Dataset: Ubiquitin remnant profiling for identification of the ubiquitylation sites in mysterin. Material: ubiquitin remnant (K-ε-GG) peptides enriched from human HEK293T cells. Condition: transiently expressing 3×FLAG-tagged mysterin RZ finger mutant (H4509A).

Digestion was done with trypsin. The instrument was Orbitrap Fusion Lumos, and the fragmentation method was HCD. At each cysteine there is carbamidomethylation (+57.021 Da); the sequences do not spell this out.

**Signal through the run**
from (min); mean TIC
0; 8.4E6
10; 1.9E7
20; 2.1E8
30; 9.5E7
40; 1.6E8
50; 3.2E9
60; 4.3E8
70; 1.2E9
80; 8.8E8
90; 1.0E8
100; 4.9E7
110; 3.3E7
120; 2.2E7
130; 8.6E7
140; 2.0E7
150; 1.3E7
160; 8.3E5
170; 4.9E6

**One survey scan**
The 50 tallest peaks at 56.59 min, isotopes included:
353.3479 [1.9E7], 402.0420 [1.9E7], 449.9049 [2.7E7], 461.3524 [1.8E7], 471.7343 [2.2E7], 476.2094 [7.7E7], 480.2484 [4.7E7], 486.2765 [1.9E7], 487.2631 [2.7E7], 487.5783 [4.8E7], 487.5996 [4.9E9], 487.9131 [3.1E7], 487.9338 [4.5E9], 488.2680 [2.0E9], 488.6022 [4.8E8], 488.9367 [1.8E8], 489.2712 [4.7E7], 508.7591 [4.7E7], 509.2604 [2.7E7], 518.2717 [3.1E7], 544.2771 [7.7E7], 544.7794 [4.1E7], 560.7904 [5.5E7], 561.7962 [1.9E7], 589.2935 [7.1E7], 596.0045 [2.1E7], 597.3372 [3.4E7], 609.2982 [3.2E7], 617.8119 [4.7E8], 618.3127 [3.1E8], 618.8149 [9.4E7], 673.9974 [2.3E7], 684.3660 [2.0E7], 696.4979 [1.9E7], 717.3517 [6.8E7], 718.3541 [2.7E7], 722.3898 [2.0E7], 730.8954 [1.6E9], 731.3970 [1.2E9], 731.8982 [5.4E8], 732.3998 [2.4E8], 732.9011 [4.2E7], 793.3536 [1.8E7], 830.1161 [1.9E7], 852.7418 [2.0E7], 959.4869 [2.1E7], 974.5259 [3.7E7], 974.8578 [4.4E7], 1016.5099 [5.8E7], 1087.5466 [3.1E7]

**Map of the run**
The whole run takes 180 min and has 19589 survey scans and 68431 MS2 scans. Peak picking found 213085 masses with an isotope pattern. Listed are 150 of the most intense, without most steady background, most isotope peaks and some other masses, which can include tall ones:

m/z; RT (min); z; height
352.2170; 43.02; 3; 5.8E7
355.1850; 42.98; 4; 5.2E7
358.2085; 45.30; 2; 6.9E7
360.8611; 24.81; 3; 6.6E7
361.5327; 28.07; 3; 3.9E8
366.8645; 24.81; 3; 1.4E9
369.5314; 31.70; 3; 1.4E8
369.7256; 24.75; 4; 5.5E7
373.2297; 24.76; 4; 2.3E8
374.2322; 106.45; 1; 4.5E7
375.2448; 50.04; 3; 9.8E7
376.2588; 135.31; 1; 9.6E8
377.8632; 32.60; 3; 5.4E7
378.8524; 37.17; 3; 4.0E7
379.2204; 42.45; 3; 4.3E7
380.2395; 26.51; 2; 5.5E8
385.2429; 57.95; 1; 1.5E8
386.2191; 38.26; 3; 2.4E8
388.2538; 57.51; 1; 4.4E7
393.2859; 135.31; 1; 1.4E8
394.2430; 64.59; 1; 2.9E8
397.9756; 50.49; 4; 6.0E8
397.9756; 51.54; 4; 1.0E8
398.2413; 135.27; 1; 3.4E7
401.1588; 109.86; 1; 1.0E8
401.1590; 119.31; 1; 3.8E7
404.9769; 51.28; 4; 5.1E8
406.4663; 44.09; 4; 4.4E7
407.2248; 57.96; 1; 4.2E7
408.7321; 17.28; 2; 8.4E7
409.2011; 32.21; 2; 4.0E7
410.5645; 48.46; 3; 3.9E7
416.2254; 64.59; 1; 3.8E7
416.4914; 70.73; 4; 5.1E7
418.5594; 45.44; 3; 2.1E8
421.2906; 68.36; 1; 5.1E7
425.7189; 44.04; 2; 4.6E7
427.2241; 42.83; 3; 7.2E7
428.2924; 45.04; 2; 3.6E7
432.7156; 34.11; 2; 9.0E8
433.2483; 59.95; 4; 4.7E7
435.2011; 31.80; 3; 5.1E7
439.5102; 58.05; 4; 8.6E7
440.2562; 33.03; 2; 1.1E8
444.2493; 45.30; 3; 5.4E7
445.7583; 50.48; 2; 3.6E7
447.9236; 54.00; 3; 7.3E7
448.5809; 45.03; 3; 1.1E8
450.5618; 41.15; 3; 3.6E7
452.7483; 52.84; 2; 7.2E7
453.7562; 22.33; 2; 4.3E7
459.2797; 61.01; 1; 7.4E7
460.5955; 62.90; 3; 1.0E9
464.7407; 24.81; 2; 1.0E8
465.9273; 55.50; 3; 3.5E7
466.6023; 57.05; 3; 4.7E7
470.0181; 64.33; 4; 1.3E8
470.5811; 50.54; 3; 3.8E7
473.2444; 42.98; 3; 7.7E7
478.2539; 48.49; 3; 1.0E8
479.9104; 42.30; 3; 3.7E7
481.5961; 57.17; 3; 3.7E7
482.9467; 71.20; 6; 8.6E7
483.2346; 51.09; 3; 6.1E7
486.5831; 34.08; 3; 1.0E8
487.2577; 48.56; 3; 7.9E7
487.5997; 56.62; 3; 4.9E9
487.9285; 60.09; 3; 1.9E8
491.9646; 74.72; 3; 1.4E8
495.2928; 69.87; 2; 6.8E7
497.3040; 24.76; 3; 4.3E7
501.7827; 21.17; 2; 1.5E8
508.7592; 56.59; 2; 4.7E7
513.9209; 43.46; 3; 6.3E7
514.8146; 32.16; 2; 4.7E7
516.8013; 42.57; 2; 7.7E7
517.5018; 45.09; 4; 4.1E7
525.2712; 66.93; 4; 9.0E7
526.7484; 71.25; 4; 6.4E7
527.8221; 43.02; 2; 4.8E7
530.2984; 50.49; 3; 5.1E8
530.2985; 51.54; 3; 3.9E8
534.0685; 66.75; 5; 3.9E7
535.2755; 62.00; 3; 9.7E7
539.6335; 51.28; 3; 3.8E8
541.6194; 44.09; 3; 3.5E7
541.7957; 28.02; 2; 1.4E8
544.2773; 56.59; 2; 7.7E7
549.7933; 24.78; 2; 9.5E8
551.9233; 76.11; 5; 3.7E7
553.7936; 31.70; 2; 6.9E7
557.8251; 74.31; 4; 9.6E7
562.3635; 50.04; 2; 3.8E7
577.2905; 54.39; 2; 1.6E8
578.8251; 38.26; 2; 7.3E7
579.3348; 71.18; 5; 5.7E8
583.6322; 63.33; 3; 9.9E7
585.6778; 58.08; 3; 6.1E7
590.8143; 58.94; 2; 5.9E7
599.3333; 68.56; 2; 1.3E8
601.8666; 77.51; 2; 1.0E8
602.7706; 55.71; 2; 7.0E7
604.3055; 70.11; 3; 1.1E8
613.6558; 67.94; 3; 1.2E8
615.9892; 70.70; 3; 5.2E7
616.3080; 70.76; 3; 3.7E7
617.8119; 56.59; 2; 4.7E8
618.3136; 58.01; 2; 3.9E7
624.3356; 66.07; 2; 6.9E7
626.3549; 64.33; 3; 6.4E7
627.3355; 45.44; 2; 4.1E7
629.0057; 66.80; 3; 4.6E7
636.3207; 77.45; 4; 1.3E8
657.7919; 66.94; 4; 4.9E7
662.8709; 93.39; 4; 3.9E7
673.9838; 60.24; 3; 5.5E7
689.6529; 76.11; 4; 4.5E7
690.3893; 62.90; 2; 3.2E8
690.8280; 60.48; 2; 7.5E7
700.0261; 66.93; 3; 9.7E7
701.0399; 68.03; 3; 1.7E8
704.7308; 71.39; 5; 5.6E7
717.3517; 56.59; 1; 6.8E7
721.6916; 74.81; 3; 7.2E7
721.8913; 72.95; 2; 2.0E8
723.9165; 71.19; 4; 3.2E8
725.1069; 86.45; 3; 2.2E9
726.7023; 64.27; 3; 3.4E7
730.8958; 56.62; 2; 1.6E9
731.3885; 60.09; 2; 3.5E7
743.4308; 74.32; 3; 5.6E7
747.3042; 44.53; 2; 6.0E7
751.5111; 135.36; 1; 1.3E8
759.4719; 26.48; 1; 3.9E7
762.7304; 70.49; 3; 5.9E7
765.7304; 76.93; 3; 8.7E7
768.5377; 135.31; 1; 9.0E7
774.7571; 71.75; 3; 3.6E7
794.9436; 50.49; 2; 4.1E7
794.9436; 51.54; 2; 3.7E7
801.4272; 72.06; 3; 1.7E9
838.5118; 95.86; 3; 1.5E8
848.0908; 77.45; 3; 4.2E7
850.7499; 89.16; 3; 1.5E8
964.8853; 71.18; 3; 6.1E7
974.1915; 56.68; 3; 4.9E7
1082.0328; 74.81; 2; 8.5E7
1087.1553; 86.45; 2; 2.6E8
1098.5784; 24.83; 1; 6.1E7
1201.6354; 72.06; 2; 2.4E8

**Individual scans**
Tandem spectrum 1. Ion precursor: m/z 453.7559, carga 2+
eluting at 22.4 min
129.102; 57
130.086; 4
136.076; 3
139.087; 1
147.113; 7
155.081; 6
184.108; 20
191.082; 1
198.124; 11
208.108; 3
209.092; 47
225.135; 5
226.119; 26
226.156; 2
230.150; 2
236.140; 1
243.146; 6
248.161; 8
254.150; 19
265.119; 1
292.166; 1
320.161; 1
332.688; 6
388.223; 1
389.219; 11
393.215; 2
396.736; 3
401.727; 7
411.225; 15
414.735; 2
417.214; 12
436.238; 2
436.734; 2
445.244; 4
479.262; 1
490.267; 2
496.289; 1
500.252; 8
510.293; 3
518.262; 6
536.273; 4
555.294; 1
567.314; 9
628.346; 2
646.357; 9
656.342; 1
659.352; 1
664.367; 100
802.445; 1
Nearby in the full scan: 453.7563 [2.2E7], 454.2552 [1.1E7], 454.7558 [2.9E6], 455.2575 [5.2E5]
Fragment ions: 147.113: y1, 248.161: y2, 411.225: y3, 510.293: y4, 567.314: y5, 664.367: y6, 332.688: y6++, 396.736: y7++, 243.146: b2, 496.289: b5, 659.352: b6, 129.102: y1-H2O, 130.086: y1-NH3, 230.150: y2-H2O, 393.215: y3-H2O, 646.357: y6-H2O, 388.223: y7-NH3++, 225.135: b2-H2O, 226.119: b2-NH3, 479.262: b5-NH3, 445.244: precursor-NH3++, 155.081: int(PG), 226.156: int(KP), 254.150: int(PGV), 265.119: int(YT), 320.161: int(GVY), 417.214: int(PGVY), 518.262: int(PGVYT), 136.076: Y immonium
Candidate: NKPGVYTK
How sure: 99%

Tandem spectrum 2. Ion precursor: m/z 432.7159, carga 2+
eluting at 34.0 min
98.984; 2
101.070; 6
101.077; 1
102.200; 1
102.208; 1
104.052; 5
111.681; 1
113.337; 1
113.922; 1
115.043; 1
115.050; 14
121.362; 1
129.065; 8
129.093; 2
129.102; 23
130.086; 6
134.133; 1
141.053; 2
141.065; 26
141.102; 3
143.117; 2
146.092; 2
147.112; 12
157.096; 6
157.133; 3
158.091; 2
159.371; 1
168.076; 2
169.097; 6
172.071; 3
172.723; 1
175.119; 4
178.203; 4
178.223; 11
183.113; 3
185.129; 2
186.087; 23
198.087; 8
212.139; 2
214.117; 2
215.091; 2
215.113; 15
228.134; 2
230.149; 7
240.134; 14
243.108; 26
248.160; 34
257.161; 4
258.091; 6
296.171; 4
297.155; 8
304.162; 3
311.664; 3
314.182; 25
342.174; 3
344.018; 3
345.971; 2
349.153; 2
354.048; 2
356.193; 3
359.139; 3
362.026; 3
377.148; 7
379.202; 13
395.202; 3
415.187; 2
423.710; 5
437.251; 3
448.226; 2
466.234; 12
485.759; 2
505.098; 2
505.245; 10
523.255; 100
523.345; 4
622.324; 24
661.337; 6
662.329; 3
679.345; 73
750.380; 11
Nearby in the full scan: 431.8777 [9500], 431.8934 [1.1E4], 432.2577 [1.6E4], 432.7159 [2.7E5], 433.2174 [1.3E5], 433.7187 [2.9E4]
Fragment ions: 147.112: y1, 248.160: y2, 379.202: y3, 466.234: y4, 523.255: y5, 622.324: y6, 311.664: y6++, 679.345: y7, 750.380: y8, 115.050: b2, 186.087: b3, 243.108: b4, 342.174: b5, 129.102: y1-H2O, 130.086: y1-NH3, 230.149: y2-H2O, 448.226: y4-H2O, 505.245: y5-H2O, 661.337: y7-H2O, 395.202: y9-H2O++, 168.076: b3-H2O, 158.091: a3, 215.113: a4, 314.182: a5, 423.710: precursor-H2O++, 101.070: int(GA-CO), 129.065: int(GA), 157.096: int(GV), 214.117: int(GVG), 228.134: int(AGV), 377.148: int(GSMT), 104.052: M immonium
Candidate: GGAGVGSMTK
How sure: 99%

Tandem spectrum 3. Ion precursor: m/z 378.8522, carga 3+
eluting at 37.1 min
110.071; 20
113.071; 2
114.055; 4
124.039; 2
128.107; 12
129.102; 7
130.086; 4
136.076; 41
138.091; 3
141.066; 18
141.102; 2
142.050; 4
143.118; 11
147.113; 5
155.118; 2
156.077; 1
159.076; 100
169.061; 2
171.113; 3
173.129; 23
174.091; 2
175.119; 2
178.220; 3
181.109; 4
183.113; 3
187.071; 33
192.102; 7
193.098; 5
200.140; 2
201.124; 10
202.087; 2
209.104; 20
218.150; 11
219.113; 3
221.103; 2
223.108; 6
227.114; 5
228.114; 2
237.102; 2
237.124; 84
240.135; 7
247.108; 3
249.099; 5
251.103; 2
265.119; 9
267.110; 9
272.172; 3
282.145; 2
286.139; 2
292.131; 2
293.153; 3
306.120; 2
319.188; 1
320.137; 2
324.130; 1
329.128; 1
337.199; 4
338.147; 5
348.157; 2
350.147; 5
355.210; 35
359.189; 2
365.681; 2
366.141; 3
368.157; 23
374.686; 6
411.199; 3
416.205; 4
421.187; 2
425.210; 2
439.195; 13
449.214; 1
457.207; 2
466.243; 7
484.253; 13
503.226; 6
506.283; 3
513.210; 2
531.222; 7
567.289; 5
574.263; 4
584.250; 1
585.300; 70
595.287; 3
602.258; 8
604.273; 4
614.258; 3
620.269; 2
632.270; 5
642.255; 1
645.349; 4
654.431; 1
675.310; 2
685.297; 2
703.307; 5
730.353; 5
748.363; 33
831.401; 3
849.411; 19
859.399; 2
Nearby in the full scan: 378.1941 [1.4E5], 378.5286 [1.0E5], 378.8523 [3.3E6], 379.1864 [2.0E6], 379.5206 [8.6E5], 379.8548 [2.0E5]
Fragment ions: 147.113: y1, 218.150: y2, 355.210: y3, 484.253: y4, 585.300: y5, 293.153: y5++, 748.363: y6, 374.686: y6++, 849.411: y7, 425.210: y7++, 187.071: b2, 286.139: b3, 129.102: y1-H2O, 130.086: y1-NH3, 200.140: y2-H2O, 201.124: y2-NH3, 337.199: y3-H2O, 466.243: y4-H2O, 567.289: y5-H2O, 730.353: y6-H2O, 365.681: y6-H2O++, 831.401: y7-H2O, 416.205: y7-H2O++, 169.061: b2-H2O, 159.076: a2, 143.118: int(AV-CO), 171.113: int(AV), 181.109: int(HA-CO), 209.104: int(HA), 237.124: int(TY-CO), 247.108: int(TY-H2O), 249.099: int(EH-H2O), 265.119: int(TY), 267.110: int(EH), 320.137: int(EHA-H2O), 338.147: int(EHA), 350.147: int(TEH-H2O), 368.157: int(TEH), 439.195: int(TEHA), 531.222: int(YTEH), 110.071: H immonium, 136.076: Y immonium
Candidate: DAVTYTEHAK
How sure: 99%

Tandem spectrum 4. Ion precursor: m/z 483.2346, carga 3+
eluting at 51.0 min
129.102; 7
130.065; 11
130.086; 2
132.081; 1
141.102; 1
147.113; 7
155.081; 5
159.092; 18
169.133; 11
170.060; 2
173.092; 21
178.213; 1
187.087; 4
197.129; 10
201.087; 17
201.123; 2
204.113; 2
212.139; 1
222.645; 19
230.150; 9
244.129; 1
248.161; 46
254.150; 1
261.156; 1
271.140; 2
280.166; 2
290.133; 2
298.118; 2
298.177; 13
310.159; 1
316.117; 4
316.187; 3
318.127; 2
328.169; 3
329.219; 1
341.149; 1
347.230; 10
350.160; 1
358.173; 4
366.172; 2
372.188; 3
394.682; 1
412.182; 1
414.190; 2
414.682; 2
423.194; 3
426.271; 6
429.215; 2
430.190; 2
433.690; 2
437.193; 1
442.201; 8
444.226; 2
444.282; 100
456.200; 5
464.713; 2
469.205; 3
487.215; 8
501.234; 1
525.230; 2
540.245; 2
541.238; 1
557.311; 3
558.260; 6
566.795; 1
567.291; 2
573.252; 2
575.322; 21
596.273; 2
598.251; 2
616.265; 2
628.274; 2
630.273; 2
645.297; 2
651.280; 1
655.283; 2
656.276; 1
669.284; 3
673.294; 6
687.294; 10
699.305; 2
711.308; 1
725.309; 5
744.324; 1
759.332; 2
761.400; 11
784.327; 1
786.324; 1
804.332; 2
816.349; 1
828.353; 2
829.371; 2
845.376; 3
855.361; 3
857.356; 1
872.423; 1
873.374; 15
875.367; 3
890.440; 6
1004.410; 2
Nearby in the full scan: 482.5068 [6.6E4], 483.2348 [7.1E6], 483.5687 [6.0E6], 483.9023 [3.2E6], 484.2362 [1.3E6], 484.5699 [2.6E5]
Fragment ions: 147.113: y1, 248.161: y2, 347.230: y3, 444.282: y4, 222.645: y4++, 575.322: y5, 761.400: y6, 890.440: y7, 566.795: y8++, 201.087: b2, 316.117: b3, 687.294: b5, 873.374: b6, 437.193: b6++, 1004.410: b7, 129.102: y1-H2O, 130.086: y1-NH3, 230.150: y2-H2O, 329.219: y3-H2O, 426.271: y4-H2O, 557.311: y5-H2O, 540.245: b4-H2O, 669.284: b5-H2O, 855.361: b6-H2O, 173.092: a2, 845.376: a6, 169.133: int(PV-CO), 197.129: int(PV), 201.123: int(VT), 280.166: int(PVT-H2O), 290.133: int(WM-CO), 298.177: int(PVT), 318.127: int(WM), 328.169: int(MPV), 358.173: int(DK[GG]), 372.188: int(K[GG]E), 429.215: int(MPVT), 469.205: int(EDK[GG]-H2O), 487.215: int(EDK[GG]), 673.294: int(DK[GG]EW), 159.092: W immonium, 567.291: y8++ 13C
Candidate: AEDK[GG]EWMPVTK
How sure: 99%

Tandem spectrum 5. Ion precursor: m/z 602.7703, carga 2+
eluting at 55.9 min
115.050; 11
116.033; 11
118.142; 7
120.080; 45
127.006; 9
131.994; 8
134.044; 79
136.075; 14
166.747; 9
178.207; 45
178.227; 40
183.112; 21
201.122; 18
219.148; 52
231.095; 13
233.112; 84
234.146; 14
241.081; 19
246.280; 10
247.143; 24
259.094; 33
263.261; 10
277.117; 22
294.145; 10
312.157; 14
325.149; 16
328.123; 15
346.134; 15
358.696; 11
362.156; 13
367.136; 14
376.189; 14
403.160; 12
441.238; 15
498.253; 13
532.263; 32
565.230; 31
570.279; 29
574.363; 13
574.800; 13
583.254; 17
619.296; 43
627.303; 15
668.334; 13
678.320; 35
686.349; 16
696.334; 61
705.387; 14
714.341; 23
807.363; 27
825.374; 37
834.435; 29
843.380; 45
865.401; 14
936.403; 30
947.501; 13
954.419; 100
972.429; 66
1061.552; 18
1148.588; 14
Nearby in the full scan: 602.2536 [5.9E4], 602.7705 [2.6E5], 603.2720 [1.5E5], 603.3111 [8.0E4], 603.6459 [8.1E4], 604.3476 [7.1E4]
Fragment ions: 134.044: y1, 233.112: y2, 362.156: y3, 115.050: b2, 346.134: b5, 403.160: b6, 714.341: b9, 843.380: b10, 972.429: b11, 116.033: y1-H2O, 328.123: b5-H2O, 583.254: b8-H2O, 696.334: b9-H2O, 825.374: b10-H2O, 954.419: b11-H2O, 686.349: a9, 570.279: int(PTIEE)
Candidate: GGSGSGPTIEEVD
How sure: 99%

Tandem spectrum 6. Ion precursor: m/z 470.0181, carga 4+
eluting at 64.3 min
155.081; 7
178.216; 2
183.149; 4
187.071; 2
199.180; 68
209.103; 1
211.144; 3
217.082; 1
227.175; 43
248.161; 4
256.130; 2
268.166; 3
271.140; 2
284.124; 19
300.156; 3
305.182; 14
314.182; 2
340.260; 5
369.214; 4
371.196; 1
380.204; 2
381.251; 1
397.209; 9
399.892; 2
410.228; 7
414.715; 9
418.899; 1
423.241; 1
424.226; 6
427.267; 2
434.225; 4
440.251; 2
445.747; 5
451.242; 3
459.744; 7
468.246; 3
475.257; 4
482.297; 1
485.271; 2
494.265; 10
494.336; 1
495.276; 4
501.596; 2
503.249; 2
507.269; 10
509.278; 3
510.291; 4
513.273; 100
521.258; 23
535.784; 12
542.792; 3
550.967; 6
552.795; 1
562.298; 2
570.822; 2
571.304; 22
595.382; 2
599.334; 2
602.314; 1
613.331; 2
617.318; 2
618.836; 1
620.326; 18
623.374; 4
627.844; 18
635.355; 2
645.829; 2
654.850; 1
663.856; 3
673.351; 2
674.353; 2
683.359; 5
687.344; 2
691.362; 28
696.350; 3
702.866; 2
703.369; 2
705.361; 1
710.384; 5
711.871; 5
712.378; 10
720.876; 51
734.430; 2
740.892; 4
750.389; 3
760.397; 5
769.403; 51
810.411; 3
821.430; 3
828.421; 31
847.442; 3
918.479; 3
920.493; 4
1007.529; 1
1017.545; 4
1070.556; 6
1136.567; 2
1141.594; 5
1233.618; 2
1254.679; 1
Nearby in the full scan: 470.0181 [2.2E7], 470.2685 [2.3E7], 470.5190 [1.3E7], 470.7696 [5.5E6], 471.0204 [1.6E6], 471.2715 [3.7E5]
Fragment ions: 248.161: y2, 305.182: y3, 434.225: y4, 521.258: y5, 620.326: y6, 691.362: y7, 828.421: y8, 414.715: y8++, 1070.556: y9, 535.784: y9++, 1141.594: y10, 571.304: y10++, 1254.679: y11, 627.844: y11++, 418.899: y11+++, 720.876: y13++, 769.403: y14++, 513.273: y14+++, 550.967: y15+++, 227.175: b2, 340.260: b3, 494.336: b5, 623.374: b6, 209.103: y4-NH3++, 503.249: y5-H2O, 602.314: y6-H2O, 673.351: y7-H2O, 810.411: y8-H2O, 562.298: y10-H2O++, 618.836: y11-H2O++, 683.359: y12-H2O++, 711.871: y13-H2O++, 760.397: y14-H2O++, 199.180: a2, 595.382: a6, 155.081: int(PG), 183.149: int(LP-CO), 187.071: int(GE), 211.144: int(LP), 217.082: int(SE), 268.166: int(LPG), 284.124: int(PGE), 300.156: int(GEL), 314.182: int(AK[GG]), 380.204: int(K[GG]H), 381.251: int(LLPG), 397.209: int(LPGE), 427.267: int(LAK[GG]), 451.242: int(AK[GG]H), 468.246: int(PGELA), 710.384: int(PGELAK[GG])
Candidate: LLLPGELAK[GG]HAVSEGTK
How sure: 99%

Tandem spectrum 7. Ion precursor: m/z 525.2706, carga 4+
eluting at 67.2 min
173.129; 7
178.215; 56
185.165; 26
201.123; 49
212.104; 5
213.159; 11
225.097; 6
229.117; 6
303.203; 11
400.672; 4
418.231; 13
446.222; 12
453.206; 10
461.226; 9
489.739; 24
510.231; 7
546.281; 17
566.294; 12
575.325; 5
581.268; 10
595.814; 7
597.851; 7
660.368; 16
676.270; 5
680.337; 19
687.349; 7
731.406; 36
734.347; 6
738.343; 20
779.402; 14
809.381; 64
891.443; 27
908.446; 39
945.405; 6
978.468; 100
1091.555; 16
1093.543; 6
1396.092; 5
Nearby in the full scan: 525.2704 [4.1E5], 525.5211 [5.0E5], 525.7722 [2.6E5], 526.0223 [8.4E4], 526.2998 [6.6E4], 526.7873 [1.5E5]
Fragment ions: 303.203: y3, 418.231: y4, 660.368: y5, 731.406: y6, 891.443: y7, 446.222: y7++, 978.468: y8, 489.739: y8++, 1091.555: y9, 546.281: y9++, 595.814: y10++, 229.117: b2, 453.206: b4, 566.294: b5, 738.343: b7, 809.381: b8, 908.446: b9, 201.123: a2, 185.165: int(VI-CO), 213.159: int(VI), 225.097: int(SH)
Candidate: DLSHIGDAVVISCAK[GG]DGVK
How sure: 99%

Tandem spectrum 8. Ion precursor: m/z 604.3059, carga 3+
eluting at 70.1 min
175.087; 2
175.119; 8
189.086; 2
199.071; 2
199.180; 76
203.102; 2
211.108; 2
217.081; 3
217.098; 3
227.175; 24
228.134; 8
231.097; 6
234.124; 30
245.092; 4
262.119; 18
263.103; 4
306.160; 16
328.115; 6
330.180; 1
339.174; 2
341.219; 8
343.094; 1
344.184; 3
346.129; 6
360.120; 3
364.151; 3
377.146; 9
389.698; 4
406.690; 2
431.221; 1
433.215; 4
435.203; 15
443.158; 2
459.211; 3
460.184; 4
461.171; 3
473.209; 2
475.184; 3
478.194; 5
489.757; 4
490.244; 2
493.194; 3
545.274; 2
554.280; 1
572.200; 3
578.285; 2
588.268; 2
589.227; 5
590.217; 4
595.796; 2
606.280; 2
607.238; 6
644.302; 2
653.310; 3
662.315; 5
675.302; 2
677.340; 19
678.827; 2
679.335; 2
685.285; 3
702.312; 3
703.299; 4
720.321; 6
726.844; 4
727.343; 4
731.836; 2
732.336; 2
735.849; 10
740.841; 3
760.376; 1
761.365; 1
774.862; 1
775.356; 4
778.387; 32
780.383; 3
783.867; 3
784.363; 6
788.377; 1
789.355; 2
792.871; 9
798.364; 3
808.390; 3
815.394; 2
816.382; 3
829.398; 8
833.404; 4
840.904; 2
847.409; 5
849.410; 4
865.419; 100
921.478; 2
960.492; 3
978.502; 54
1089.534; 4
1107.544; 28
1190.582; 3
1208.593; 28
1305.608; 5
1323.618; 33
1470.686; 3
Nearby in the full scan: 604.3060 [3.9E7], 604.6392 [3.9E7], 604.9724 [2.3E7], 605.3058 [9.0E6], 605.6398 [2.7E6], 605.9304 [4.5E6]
Fragment ions: 175.119: y1, 306.160: y2, 435.203: y3, 677.340: y4, 339.174: y4++, 778.387: y5, 389.698: y5++, 865.419: y6, 433.215: y6++, 978.502: y7, 489.757: y7++, 1107.544: y8, 554.280: y8++, 1208.593: y9, 1323.618: y10, 662.315: y10++, 1470.686: y11, 735.849: y11++, 792.871: y12++, 849.410: y13++, 227.175: b2, 341.219: b3, 833.404: b7, 760.376: y5-H2O, 761.365: y5-NH3, 847.409: y6-H2O, 960.492: y7-H2O, 1089.534: y8-H2O, 545.274: y8-H2O++, 1190.582: y9-H2O, 595.796: y9-H2O++, 1305.608: y10-H2O, 653.310: y10-H2O++, 726.844: y11-H2O++, 727.343: y11-NH3++, 783.867: y12-H2O++, 784.363: y12-NH3++, 840.904: y13-NH3++, 815.394: b7-H2O, 816.382: b7-NH3, 199.180: a2, 189.086: int(ST), 199.071: int(DT-H2O), 203.102: int(TE-CO), 217.081: int(DT), 228.134: int(LN), 231.097: int(TE), 234.124: int(NF-CO), 262.119: int(NF), 263.103: int(FD), 344.184: int(TEL), 364.151: int(FDT), 377.146: int(NFD), 459.211: int(DTEL), 478.194: int(NFDT), 493.194: int(FDTE)
Candidate: LLNFDTELSTK[GG]EMR
How sure: 99%

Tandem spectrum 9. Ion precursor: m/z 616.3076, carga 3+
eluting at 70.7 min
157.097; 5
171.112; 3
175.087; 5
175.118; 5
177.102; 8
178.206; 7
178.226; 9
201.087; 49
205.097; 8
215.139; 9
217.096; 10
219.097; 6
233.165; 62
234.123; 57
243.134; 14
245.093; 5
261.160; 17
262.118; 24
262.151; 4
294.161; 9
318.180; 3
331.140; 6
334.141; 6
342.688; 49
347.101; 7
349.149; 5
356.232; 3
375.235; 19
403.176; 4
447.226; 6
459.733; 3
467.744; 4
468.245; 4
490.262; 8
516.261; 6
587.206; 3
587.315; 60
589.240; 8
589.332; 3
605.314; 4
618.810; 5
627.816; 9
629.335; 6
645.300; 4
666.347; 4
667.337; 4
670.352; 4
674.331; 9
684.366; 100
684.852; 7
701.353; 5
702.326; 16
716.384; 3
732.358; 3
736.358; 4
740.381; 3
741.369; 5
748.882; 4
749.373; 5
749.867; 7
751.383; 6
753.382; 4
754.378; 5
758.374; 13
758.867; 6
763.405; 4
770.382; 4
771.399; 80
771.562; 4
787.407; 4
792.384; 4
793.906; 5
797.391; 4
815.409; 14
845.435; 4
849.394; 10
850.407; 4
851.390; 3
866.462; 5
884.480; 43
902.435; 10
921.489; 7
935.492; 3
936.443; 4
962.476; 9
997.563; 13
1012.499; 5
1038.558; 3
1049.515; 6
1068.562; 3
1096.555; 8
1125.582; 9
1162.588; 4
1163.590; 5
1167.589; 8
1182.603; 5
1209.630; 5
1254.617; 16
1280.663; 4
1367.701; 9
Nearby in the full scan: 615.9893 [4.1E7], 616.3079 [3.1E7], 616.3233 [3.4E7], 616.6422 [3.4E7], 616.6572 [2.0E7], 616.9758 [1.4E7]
Fragment ions: 219.097: y2, 262.118: b2, 349.149: b3, 1012.499: b9, 1182.603: b11, 758.374: b14++, 201.087: y2-H2O, 741.369: y14-NH3++, 245.093: b2-NH3, 331.140: b3-H2O, 684.852: b13-H2O++, 749.373: b14-H2O++, 749.867: b14-NH3++, 234.123: a2
Candidate: NFSAGGHK[GG]VGLGFELEA
How sure: 90%

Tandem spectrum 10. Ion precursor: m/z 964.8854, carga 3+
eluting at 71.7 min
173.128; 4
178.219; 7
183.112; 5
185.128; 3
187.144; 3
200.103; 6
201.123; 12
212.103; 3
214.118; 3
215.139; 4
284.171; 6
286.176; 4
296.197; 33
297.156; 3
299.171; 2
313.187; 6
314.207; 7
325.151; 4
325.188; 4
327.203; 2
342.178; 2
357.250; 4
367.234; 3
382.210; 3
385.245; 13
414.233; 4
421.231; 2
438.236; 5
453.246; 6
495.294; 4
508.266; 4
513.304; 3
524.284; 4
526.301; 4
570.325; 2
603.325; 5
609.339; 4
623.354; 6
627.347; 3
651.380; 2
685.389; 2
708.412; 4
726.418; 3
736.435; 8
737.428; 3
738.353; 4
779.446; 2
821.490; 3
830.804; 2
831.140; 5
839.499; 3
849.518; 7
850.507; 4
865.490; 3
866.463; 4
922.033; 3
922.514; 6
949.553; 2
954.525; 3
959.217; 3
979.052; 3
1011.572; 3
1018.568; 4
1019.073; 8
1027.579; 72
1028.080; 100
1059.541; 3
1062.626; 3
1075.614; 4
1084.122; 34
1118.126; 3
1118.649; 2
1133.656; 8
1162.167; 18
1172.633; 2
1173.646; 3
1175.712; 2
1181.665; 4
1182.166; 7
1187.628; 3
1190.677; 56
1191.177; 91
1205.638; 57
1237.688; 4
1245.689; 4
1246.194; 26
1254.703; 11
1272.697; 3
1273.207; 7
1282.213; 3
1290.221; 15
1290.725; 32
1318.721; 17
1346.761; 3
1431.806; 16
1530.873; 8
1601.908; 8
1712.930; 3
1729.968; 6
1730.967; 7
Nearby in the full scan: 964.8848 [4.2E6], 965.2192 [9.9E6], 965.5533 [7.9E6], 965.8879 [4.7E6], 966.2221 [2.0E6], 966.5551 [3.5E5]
Fragment ions: 284.171: y2, 421.231: y3, 508.266: y4, 738.353: y6, 1205.638: y9, 603.325: y9++, 1318.721: y10, 1431.806: y11, 1530.873: y12, 1601.908: y13, 1729.968: y14, 865.490: y14++, 922.033: y15++, 979.052: y16++, 1027.579: y17++, 1084.122: y18++, 1133.656: y19++, 1162.167: y20++, 1190.677: y21++, 1254.703: y22++, 1290.221: y23++, 1346.761: y24++, 201.123: b2, 314.207: b3, 385.245: b4, 513.304: b5, 570.325: b6, 627.347: b7, 726.418: b8, 839.499: b9, 1187.628: y9-H2O, 1712.930: y14-NH3, 1018.568: y17-H2O++, 1019.073: y17-NH3++, 1075.614: y18-NH3++, 1181.665: y21-H2O++, 1182.166: y21-NH3++, 1246.194: y22-NH3++, 183.112: b2-H2O, 296.197: b3-H2O, 367.234: b4-H2O, 495.294: b5-H2O, 609.339: b7-H2O, 821.490: b9-H2O, 173.128: a2, 357.250: a4, 959.217: precursor-NH3+++, 185.128: int(IA), 187.144: int(TI-CO), 200.103: int(AQ), 212.103: int(PN), 214.118: int(GGV), 215.139: int(TI), 286.176: int(TIA), 299.171: int(QAV), 313.187: int(IAQ), 325.188: int(LPN), 327.203: int(GGVL), 342.178: int(QGGV), 414.233: int(TIAQ), 453.246: int(PNIQ), 524.284: int(PNIQA), 623.354: int(PNIQAV), 1028.080: y17++ 13C, 1191.177: y21++ 13C, 1290.725: y23++ 13C, 1730.967: y14 13C
Candidate: VTIAQGGVLPNIQAVLLPK[GG]KTESHHK
How sure: 85%
Also possible: VTIAQGGVLPNIQAVLLPKK[GG]TESHHK, 15%
Same sequence; the site is what is uncertain.

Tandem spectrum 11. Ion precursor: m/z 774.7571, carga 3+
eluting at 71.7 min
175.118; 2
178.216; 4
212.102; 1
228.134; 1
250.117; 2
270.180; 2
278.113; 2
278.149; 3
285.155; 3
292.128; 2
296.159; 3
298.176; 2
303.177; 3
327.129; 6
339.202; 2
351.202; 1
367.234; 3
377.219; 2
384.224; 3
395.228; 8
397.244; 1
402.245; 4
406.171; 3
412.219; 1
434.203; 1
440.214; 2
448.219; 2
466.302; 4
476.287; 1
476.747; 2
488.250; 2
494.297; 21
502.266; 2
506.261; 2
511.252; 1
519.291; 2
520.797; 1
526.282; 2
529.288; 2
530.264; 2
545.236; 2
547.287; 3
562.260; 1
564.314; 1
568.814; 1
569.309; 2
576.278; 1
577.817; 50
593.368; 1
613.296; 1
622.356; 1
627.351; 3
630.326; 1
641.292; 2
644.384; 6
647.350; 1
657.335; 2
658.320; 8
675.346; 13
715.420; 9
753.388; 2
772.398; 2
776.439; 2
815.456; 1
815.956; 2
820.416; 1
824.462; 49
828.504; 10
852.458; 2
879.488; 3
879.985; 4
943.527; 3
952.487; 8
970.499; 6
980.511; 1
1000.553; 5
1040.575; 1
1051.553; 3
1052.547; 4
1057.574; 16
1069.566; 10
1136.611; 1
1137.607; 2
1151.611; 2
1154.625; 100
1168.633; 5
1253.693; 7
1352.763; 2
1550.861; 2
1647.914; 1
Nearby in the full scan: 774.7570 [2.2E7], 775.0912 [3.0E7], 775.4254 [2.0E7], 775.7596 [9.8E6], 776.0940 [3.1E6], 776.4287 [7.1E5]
Fragment ions: 175.118: y1, 303.177: y2, 402.245: y3, 644.384: y4, 715.420: y5, 828.504: y6, 943.527: y7, 1000.553: y8, 1057.574: y9, 529.288: y9++, 1154.625: y10, 577.817: y10++, 1253.693: y11, 627.351: y11++, 1352.763: y12, 1550.861: y14, 1647.914: y15, 824.462: y15++, 270.180: b3, 384.224: b4, 547.287: b5, 675.346: b6, 772.398: b7, 970.499: b9, 1069.566: b10, 1168.633: b11, 1136.611: y10-H2O, 1137.607: y10-NH3, 568.814: y10-H2O++, 569.309: y10-NH3++, 815.456: y15-H2O++, 815.956: y15-NH3++, 879.488: y16-H2O++, 879.985: y16-NH3++, 530.264: b5-NH3, 657.335: b6-H2O, 658.320: b6-NH3, 952.487: b9-H2O, 1051.553: b10-H2O, 1052.547: b10-NH3, 1151.611: b11-NH3, 519.291: a5, 647.350: a6, 212.102: int(PGG), 228.134: int(IN), 250.117: int(NY-CO), 278.113: int(NY), 278.149: int(PPT-H2O), 285.155: int(GIN), 292.128: int(YQ), 296.159: int(PPT), 298.176: int(PTV), 327.129: int(PGGD), 395.228: int(PPTV), 397.244: int(PTVV), 406.171: int(NYQ), 440.214: int(PGGDL), 448.219: int(GINY), 494.297: int(PPTVV), 511.252: int(PGGDLA)
Candidate: VGINYQPPTVVPGGDLAK[GG]VQR
How sure: 99%

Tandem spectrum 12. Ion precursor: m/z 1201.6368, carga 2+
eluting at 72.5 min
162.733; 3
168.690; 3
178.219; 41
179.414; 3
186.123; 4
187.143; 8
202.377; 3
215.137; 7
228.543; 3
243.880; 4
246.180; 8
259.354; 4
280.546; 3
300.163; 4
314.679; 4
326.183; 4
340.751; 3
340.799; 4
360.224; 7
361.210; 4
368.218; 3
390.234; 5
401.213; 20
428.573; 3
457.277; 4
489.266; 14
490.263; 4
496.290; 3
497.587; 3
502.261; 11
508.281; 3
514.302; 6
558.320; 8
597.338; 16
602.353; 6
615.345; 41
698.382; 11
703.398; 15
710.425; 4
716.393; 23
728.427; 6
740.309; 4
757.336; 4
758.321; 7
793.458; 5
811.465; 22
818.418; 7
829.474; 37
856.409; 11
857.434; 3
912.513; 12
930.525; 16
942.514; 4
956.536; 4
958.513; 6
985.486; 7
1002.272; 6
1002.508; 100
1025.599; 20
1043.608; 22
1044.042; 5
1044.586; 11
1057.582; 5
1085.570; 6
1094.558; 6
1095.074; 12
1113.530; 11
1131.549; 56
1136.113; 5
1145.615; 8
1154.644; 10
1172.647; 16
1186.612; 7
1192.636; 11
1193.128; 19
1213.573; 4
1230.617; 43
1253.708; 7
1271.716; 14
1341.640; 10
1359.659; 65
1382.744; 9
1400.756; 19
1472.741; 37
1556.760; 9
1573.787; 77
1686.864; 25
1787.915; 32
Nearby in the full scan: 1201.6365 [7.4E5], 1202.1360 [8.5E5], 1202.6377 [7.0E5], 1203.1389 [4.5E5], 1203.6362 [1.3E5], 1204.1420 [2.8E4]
Fragment ions: 246.180: y2, 360.224: y3, 489.266: y4, 602.353: y5, 703.398: y6, 818.418: y7, 1002.508: y9, 1131.549: y10, 1230.617: y11, 1359.659: y12, 1472.741: y13, 1573.787: y14, 1686.864: y15, 1787.915: y16, 1044.042: y18++, 1094.558: y19++, 215.137: b2, 615.345: b5, 716.393: b6, 829.474: b7, 930.525: b8, 1043.608: b9, 1172.647: b10, 1271.716: b11, 1400.756: b12, 985.486: y9-NH3, 1113.530: y10-H2O, 1213.573: y11-NH3, 1341.640: y12-H2O, 1556.760: y14-NH3, 1085.570: y19-H2O++, 597.338: b5-H2O, 698.382: b6-H2O, 811.465: b7-H2O, 912.513: b8-H2O, 1025.599: b9-H2O, 1154.644: b10-H2O, 1253.708: b11-H2O, 1382.744: b12-H2O, 187.143: a2, 1192.636: precursor-H2O++, 1193.128: precursor-NH3++, 401.213: int(TGK[GG]), 457.277: int(K[GG]TI), 502.261: int(TGK[GG]T), 558.320: int(K[GG]TIT)
Candidate: TLTGK[GG]TITLEVEPSDTIENVK
How sure: 99%

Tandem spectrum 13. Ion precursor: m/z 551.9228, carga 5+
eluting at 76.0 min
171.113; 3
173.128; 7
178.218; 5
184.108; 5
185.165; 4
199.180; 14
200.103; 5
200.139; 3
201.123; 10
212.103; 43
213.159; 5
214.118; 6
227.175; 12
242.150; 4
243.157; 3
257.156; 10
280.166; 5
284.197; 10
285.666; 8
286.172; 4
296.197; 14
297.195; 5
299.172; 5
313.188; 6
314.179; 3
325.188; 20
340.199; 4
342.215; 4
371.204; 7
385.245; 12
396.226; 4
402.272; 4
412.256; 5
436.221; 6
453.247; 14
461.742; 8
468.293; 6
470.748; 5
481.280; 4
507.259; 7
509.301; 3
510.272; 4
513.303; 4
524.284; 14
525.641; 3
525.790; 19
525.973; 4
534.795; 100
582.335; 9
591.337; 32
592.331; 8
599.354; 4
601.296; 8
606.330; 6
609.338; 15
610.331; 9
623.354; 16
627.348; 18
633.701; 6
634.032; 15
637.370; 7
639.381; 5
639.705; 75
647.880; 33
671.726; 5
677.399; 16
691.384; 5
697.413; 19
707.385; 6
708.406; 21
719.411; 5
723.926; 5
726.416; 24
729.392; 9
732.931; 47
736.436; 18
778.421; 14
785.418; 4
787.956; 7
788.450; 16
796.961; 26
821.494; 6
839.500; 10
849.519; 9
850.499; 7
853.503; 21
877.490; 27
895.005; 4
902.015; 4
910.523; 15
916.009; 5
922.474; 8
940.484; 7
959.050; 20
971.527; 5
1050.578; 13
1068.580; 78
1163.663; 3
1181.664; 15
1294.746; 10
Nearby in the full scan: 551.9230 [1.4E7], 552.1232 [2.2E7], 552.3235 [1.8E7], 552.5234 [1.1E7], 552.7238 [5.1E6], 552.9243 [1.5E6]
Fragment ions: 371.204: y3, 601.296: y5, 729.392: y6, 971.527: y7, 1068.580: y8, 534.795: y8++, 1181.664: y9, 591.337: y9++, 1294.746: y10, 647.880: y10++, 697.413: y11++, 732.931: y12++, 796.961: y13++, 853.503: y14++, 910.523: y15++, 959.050: y16++, 639.705: y16+++, 677.399: y17+++, 201.123: b2, 385.245: b4, 513.303: b5, 627.348: b7, 726.416: b8, 839.500: b9, 525.790: y8-H2O++, 582.335: y9-H2O++, 723.926: y12-H2O++, 787.956: y13-H2O++, 788.450: y13-NH3++, 902.015: y15-NH3++, 296.197: b3-H2O, 609.338: b7-H2O, 708.406: b8-H2O, 821.494: b9-H2O, 173.128: a2, 599.354: a7, 171.113: int(AV), 184.108: int(PN-CO), 185.165: int(VL-CO), 199.180: int(LL-CO), 200.103: int(AQ), 212.103: int(PN), 213.159: int(VL), 214.118: int(GGV), 227.175: int(LL), 242.150: int(IQ), 284.197: int(AVL), 299.172: int(QAV), 313.188: int(IAQ), 325.188: int(LPN), 340.199: int(PK[GG]), 412.256: int(IQAV), 453.247: int(PNIQ), 468.293: int(PK[GG]K), 524.284: int(PNIQA), 623.354: int(PNIQAV), 785.418: int(PK[GG]KTES)
Candidate: VTIAQGGVLPNIQAVLLPK[GG]KTESHK
How sure: 95%

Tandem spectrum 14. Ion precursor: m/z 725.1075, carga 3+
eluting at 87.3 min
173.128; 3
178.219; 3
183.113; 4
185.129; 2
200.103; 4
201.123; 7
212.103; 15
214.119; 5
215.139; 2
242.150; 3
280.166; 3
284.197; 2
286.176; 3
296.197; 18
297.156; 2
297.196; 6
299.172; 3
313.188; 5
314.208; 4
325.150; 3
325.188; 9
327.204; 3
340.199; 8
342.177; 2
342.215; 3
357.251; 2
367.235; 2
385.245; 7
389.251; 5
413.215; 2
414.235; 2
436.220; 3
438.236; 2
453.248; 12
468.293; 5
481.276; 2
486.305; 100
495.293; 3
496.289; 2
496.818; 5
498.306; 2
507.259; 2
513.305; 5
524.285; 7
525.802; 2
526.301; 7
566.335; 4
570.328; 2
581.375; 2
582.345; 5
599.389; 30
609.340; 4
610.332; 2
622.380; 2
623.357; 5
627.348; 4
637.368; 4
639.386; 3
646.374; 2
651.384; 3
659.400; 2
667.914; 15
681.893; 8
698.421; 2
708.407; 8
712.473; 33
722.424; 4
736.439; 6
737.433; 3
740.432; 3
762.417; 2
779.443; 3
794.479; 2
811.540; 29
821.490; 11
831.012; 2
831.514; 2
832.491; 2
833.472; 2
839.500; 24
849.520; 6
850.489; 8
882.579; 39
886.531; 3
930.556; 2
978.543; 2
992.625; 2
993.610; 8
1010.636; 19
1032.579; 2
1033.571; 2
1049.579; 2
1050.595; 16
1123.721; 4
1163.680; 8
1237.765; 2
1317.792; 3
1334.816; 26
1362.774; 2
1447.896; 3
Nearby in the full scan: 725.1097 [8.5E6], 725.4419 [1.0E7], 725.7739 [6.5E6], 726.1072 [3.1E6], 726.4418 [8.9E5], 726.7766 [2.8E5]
Compared with scan 13, this peptide measures about 582.28 Da lighter. Recurring here: that scan's b2, b4, b5, b7 and b9. Shifted by that mass, divided by the ion's charge: scan 13's y7 to 389.251 (y2 here), y8 to 486.305 (y3 here), y9 to 599.389 (y4 here), y10 to 712.473 (y5 here), y16++ to 667.914 (y11++ here).
Fragment ions: 389.251: y2, 486.305: y3, 599.389: y4, 712.473: y5, 811.540: y6, 882.579: y7, 1010.636: y8, 1123.721: y9, 1237.765: y10, 1334.816: y11, 667.914: y11++, 1447.896: y12, 831.012: y15++, 930.556: y17++, 201.123: b2, 314.208: b3, 385.245: b4, 513.305: b5, 570.328: b6, 627.348: b7, 839.500: b9, 1050.595: b11, 1163.680: b12, 1362.774: b14, 468.293: y3-H2O, 581.375: y4-H2O, 993.610: y8-NH3, 1317.792: y11-NH3, 659.400: y11-NH3++, 886.531: y16-NH3++, 183.113: b2-H2O, 296.197: b3-H2O, 367.235: b4-H2O, 495.293: b5-H2O, 609.340: b7-H2O, 708.407: b8-H2O, 821.490: b9-H2O, 1032.579: b11-H2O, 1033.571: b11-NH3, 173.128: a2, 357.251: a4, 185.129: int(IA), 200.103: int(AQ), 212.103: int(PN), 214.119: int(GGV), 215.139: int(TI), 242.150: int(IQ), 284.197: int(AVL), 286.176: int(TIA), 299.172: int(QAV), 313.188: int(IAQ), 325.188: int(LPN), 327.204: int(GGVL), 340.199: int(PK[GG]), 342.177: int(QGGV), 414.235: int(TIAQ), 453.248: int(PNIQ), 524.285: int(PNIQA), 831.514: y15++ 13C
Candidate: VTIAQGGVLPNIQAVLLPK[GG]K
How sure: 99%

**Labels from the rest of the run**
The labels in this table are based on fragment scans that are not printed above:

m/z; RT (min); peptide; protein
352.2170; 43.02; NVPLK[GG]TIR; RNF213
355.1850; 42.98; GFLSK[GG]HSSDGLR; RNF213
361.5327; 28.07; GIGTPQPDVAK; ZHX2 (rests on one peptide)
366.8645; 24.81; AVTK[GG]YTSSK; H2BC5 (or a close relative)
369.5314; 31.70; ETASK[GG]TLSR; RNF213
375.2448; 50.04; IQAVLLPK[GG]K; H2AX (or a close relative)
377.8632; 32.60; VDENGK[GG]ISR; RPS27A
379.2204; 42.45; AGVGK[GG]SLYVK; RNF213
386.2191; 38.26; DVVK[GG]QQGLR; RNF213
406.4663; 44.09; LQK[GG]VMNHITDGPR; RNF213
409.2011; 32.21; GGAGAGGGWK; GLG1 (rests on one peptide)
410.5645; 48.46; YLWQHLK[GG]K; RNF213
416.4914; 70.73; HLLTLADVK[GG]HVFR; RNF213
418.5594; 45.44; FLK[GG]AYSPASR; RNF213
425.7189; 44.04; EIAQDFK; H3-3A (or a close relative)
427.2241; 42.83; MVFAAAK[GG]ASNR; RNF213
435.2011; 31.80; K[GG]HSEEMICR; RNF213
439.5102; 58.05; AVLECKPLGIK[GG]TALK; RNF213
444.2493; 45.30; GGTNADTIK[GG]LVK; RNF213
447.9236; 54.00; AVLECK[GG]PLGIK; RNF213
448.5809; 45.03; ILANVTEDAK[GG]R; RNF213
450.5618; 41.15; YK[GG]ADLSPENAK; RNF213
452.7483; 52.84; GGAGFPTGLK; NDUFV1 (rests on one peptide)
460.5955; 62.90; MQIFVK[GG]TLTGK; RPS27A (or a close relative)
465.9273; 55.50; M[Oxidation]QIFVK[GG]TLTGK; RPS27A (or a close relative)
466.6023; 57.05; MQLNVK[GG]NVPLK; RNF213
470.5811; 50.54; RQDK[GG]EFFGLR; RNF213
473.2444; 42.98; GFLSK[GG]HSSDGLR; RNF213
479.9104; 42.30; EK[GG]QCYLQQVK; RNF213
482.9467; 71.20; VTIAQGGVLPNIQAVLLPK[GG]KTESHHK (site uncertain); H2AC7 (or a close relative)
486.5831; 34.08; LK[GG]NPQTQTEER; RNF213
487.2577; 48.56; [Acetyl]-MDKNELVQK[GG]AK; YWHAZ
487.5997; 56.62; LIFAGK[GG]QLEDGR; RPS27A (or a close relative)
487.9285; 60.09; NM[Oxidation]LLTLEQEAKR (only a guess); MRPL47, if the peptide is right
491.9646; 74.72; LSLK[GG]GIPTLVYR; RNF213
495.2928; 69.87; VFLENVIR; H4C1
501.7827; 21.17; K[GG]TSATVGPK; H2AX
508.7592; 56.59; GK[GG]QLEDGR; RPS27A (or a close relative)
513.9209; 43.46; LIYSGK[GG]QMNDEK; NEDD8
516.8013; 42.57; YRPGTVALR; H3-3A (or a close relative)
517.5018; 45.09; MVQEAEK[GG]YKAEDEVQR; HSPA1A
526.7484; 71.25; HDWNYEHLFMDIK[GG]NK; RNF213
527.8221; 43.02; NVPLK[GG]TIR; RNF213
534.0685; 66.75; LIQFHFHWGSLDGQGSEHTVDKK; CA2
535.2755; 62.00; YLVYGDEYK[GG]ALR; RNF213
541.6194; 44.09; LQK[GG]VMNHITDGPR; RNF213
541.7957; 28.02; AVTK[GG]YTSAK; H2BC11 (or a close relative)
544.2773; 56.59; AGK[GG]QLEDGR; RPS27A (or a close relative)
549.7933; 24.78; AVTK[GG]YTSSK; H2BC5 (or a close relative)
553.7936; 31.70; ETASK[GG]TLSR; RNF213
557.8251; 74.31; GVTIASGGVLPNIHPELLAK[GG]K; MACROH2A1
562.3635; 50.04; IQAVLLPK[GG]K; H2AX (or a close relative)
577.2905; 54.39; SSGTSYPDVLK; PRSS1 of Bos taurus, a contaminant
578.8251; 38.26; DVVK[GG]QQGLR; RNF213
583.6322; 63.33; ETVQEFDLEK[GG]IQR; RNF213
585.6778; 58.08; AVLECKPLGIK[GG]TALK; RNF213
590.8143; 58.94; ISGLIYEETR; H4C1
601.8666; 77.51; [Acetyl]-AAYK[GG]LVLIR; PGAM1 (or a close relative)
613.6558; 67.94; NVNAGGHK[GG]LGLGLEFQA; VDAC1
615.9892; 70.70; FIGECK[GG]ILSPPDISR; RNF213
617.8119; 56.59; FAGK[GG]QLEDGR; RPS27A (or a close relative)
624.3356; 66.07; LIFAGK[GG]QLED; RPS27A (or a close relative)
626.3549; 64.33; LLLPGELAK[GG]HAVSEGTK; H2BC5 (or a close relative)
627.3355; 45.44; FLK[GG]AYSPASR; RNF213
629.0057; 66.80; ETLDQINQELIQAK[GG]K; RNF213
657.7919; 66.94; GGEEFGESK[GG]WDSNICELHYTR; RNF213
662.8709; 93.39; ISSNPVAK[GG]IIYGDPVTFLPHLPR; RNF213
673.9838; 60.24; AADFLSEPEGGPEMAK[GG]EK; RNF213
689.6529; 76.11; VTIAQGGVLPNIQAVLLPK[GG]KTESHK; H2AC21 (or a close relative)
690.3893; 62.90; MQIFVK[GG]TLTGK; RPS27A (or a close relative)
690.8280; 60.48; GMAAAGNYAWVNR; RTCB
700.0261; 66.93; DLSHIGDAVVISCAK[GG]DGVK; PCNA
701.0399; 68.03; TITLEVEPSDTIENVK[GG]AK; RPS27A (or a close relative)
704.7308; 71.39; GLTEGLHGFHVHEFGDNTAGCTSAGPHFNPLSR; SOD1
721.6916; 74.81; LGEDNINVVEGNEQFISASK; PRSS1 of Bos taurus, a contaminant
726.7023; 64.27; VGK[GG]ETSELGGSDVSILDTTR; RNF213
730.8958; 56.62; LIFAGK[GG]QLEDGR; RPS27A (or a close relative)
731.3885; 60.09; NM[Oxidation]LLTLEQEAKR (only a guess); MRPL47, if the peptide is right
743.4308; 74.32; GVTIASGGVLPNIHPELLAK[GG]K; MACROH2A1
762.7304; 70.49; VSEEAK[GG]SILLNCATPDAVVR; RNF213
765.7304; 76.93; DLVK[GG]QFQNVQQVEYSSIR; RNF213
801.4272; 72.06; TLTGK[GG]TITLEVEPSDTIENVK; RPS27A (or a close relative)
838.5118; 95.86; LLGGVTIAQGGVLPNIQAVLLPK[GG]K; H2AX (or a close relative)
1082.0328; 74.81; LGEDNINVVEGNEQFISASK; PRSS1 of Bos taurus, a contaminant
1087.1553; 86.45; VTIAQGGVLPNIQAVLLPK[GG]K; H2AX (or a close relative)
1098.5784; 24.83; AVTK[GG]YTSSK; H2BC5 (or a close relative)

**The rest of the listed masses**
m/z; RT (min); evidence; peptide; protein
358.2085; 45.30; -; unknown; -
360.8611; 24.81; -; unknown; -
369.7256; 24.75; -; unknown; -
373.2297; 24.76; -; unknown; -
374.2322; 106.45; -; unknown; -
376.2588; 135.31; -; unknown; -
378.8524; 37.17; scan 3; DAVTYTEHAK; H4C1
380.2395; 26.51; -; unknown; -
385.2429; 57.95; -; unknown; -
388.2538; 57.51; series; probably a PEG-type polymer or detergent, in a series with steps of C2H4O; -
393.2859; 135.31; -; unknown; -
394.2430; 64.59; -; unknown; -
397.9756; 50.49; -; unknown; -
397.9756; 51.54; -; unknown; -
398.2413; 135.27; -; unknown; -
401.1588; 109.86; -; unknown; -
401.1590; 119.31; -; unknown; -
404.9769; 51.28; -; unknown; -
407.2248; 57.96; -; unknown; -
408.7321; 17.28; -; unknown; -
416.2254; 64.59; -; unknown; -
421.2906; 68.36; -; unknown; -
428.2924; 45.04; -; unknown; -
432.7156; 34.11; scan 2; GGAGVGSMTK; RPS19
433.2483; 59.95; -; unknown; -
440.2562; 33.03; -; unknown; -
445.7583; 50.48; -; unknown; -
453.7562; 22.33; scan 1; NKPGVYTK; PRSS1 of Bos taurus (or a close relative), a contaminant
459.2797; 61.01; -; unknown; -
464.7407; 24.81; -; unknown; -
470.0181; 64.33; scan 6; LLLPGELAK[GG]HAVSEGTK; H2BC5 (or a close relative)
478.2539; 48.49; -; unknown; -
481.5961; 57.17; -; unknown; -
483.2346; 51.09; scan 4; AEDK[GG]EWMPVTK; RPS2
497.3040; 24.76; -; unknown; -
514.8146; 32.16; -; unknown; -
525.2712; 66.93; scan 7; DLSHIGDAVVISCAK[GG]DGVK; PCNA
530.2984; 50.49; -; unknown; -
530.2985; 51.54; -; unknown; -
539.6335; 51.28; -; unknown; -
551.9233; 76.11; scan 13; VTIAQGGVLPNIQAVLLPK[GG]KTESHK; H2AC21 (or a close relative)
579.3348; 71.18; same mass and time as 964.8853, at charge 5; VTIAQGGVLPNIQAVLLPK[GG]KTESHHK (site uncertain); H2AC7 (or a close relative)
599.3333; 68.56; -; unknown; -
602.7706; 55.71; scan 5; GGSGSGPTIEEVD; HSPA1A
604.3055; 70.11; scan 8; LLNFDTELSTK[GG]EMR; RNF213
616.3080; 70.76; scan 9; NFSAGGHK[GG]VGLGFELEA; VDAC3
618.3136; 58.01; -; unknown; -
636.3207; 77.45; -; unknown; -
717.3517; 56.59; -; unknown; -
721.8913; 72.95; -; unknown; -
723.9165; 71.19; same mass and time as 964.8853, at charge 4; VTIAQGGVLPNIQAVLLPK[GG]KTESHHK (site uncertain); H2AC7 (or a close relative)
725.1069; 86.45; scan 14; VTIAQGGVLPNIQAVLLPK[GG]K; H2AX (or a close relative)
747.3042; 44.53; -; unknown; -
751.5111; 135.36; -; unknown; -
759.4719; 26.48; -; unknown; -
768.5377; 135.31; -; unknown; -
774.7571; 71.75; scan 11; VGINYQPPTVVPGGDLAK[GG]VQR; TUBA1A (or a close relative)
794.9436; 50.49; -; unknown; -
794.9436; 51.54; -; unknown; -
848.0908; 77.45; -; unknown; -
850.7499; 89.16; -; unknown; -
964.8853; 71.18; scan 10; VTIAQGGVLPNIQAVLLPK[GG]KTESHHK (site uncertain); H2AC7 (or a close relative)
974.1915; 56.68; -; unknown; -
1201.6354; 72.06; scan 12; TLTGK[GG]TITLEVEPSDTIENVK; RPS27A (or a close relative)

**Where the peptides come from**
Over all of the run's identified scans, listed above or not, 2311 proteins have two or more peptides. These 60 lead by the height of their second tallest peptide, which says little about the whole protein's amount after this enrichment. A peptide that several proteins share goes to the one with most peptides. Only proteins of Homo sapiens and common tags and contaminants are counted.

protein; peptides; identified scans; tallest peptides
Ubiquitin-ribosomal protein eS31 fusion protein (RPS27A, P62979); 49; 569; 4.9E9 1.7E9 1.3E9
E3 ubiquitin-protein ligase RNF213 (RNF213, Q63HN8); 517; 1655; 2.4E8 2.1E8 1.4E8
Histone H2AX (H2AX, P16104); 32; 145; 2.2E9 1.5E8 1.5E8
Histone H2B type 1-D (H2BC5, P58876); 24; 90; 1.4E9 1.3E8 9.5E7
Serine protease 1 (PRSS1, P00760, Bos taurus), a common contaminant; 16; 85; 1.6E8 1.2E8 8.5E7
Histone H4 (H4C1, P62805); 18; 59; 1.7E8 6.8E7 5.9E7
Histone H3.3 (H3-3A, P84243); 16; 30; 7.7E7 5.7E7 4.6E7
Heat shock 70 kDa protein 1A (HSPA1A, P0DMV8); 57; 148; 7.0E7 4.1E7 1.6E7
Histone H1.2 (H1-2, P16403); 26; 59; 1.2E8 3.3E7 1.3E7
Core histone macro-H2A.1 (MACROH2A1, O75367); 23; 63; 9.6E7 2.9E7 2.3E7
Tubulin alpha-1A chain (TUBA1A, Q71U36) (or a close relative); 45; 159; 3.6E7 2.3E7 1.6E7
Actin, cytoplasmic 2 (ACTG1, P63261); 36; 133; 2.8E7 2.3E7 2.0E7
Ubiquitin-like protein NEDD8 (NEDD8, Q15843); 13; 47; 6.3E7 2.3E7 1.0E7
Tubulin beta chain (TUBB, P07437); 41; 143; 2.9E7 2.0E7 1.5E7
Proteasomal ubiquitin receptor ADRM1 (ADRM1, Q16186); 13; 22; 3.4E7 2.0E7 7.8E6
Heat shock cognate 71 kDa protein (HSPA8, P11142); 57; 120; 7.4E7 1.9E7 9.1E6
Heat shock protein HSP 90-beta (HSP90AB1, P08238); 77; 155; 1.9E7 1.8E7 7.3E6
SERPINE1 mRNA-binding protein 1 (SERBP1, Q8NC51); 21; 32; 2.3E7 1.8E7 1.1E6
Eukaryotic initiation factor 4A-I (EIF4A1, P60842); 40; 109; 1.8E7 1.5E7 1.4E7
Elongation factor 1-alpha 1 (EEF1A1, P68104) (or a close relative); 44; 240; 1.8E7 1.3E7 9.9E6
Transitional endoplasmic reticulum ATPase (VCP, P55072); 55; 95; 1.4E7 1.3E7 1.2E7
Alpha-enolase (ENO1, P06733); 48; 93; 2.4E7 1.3E7 1.2E7
Carbonic anhydrase 2 (CA2, P00918); 14; 55; 3.9E7 1.3E7 2.3E6
14-3-3 protein epsilon (YWHAE, P62258); 31; 53; 1.4E7 1.3E7 7.1E6
Secretory carrier-associated membrane protein 3 (SCAMP3, O14828); 9; 20; 1.5E7 1.3E7 1.0E7
14-3-3 protein zeta/delta (YWHAZ, P63104); 23; 41; 7.9E7 1.1E7 5.9E6
Proliferating cell nuclear antigen (PCNA, P12004); 17; 38; 9.7E7 1.1E7 2.1E6
Small ubiquitin-related modifier 2 (SUMO2, P61956); 12; 28; 1.1E7 1.1E7 7.4E6
E3 ubiquitin-protein ligase ARIH1 (ARIH1, Q9Y4X5); 6; 22; 1.5E7 1.1E7 5.5E5
Small ribosomal subunit protein uS10 (RPS20, P60866); 8; 15; 1.3E7 1.0E7 1.0E7
14-3-3 protein beta/alpha (YWHAB, P31946); 12; 23; 2.8E7 9.3E6 2.9E6
L-lactate dehydrogenase B chain (LDHB, P07195); 25; 43; 3.0E7 9.2E6 8.3E6
Histone H2A.Z (H2AZ1, P0C0S5); 6; 10; 2.7E7 8.9E6 2.6E6
Small ribosomal subunit protein RACK1 (RACK1, P63244); 33; 58; 1.0E7 8.7E6 3.9E6
Heterogeneous nuclear ribonucleoproteins A2/B1 (HNRNPA2B1, P22626); 25; 58; 1.0E7 8.7E6 5.1E6
Histone H2B type 1-O (H2BC17, P23527) (or a close relative); 4; 7; 1.3E7 8.7E6 4.3E5
Proteasome subunit alpha type-6 (PSMA6, P60900); 14; 20; 1.3E7 8.5E6 8.5E5
26S proteasome regulatory subunit 7 (PSMC2, P35998); 28; 44; 1.8E7 8.4E6 5.3E6
Fatty acid synthase (FASN, P49327); 87; 120; 1.2E7 8.0E6 8.0E6
Small ribosomal subunit protein uS5 (RPS2, P15880); 21; 41; 6.1E7 7.8E6 5.9E6
Heterogeneous nuclear ribonucleoprotein D0 (HNRNPD, Q14103); 13; 24; 1.5E7 7.7E6 3.5E6
Protein S100-A11 (S100A11, P31949); 6; 9; 8.2E6 7.7E6 2.5E6
GTP-binding nuclear protein Ran (RAN, P62826); 20; 35; 1.5E7 7.6E6 2.9E6
Glyceraldehyde-3-phosphate dehydrogenase (GAPDH, P04406); 34; 88; 8.5E6 7.5E6 6.4E6
Heterogeneous nuclear ribonucleoprotein A1 (HNRNPA1, P09651); 29; 81; 7.5E6 7.5E6 7.4E6
Heterogeneous nuclear ribonucleoprotein K (HNRNPK, P61978); 29; 47; 8.3E6 7.3E6 3.7E6
Ubiquitin-conjugating enzyme E2 N (UBE2N, P61088); 5; 13; 1.3E7 7.1E6 5.2E5
ADP/ATP translocase 2 (SLC25A5, P05141); 22; 47; 7.3E6 6.9E6 4.2E6
Serine/threonine-protein phosphatase 2A 65 kDa regulatory subunit A alpha isoform (PPP2R1A, P30153); 25; 37; 1.9E7 6.5E6 3.3E6
Transmembrane and ubiquitin-like domain-containing protein 1 (TMUB1, Q9BVT8); 2; 8; 1.2E7 6.5E6
L-lactate dehydrogenase A chain (LDHA, P00338); 27; 49; 7.8E6 6.3E6 4.9E6
Non-selective voltage-gated ion channel VDAC1 (VDAC1, P21796); 20; 43; 1.2E8 6.3E6 4.1E6
Non-POU domain-containing octamer-binding protein (NONO, Q15233); 35; 71; 8.5E6 6.2E6 6.1E6
Macrophage migration inhibitory factor (MIF, P14174); 4; 7; 1.0E7 6.2E6 6.5E5
Peroxiredoxin-1 (PRDX1, Q06830); 25; 46; 9.9E6 6.1E6 4.2E6
Isoform 3 of Nucleoside diphosphate kinase B (NME2, P22392-2) (or a close relative); 21; 45; 2.2E7 6.1E6 4.3E6
Small ribosomal subunit protein uS3 (RPS3, P23396); 24; 39; 1.6E7 6.1E6 2.7E6
Heterogeneous nuclear ribonucleoproteins C1/C2 (HNRNPC, P07910); 27; 37; 8.9E6 6.1E6 6.0E6
Histone H2A type 1-D (H2AC7, P20671) (or a close relative); 7; 86; 8.6E7 6.0E6 5.1E5
Non-selective voltage-gated ion channel VDAC2 (VDAC2, P45880); 20; 29; 7.7E6 5.9E6 2.9E6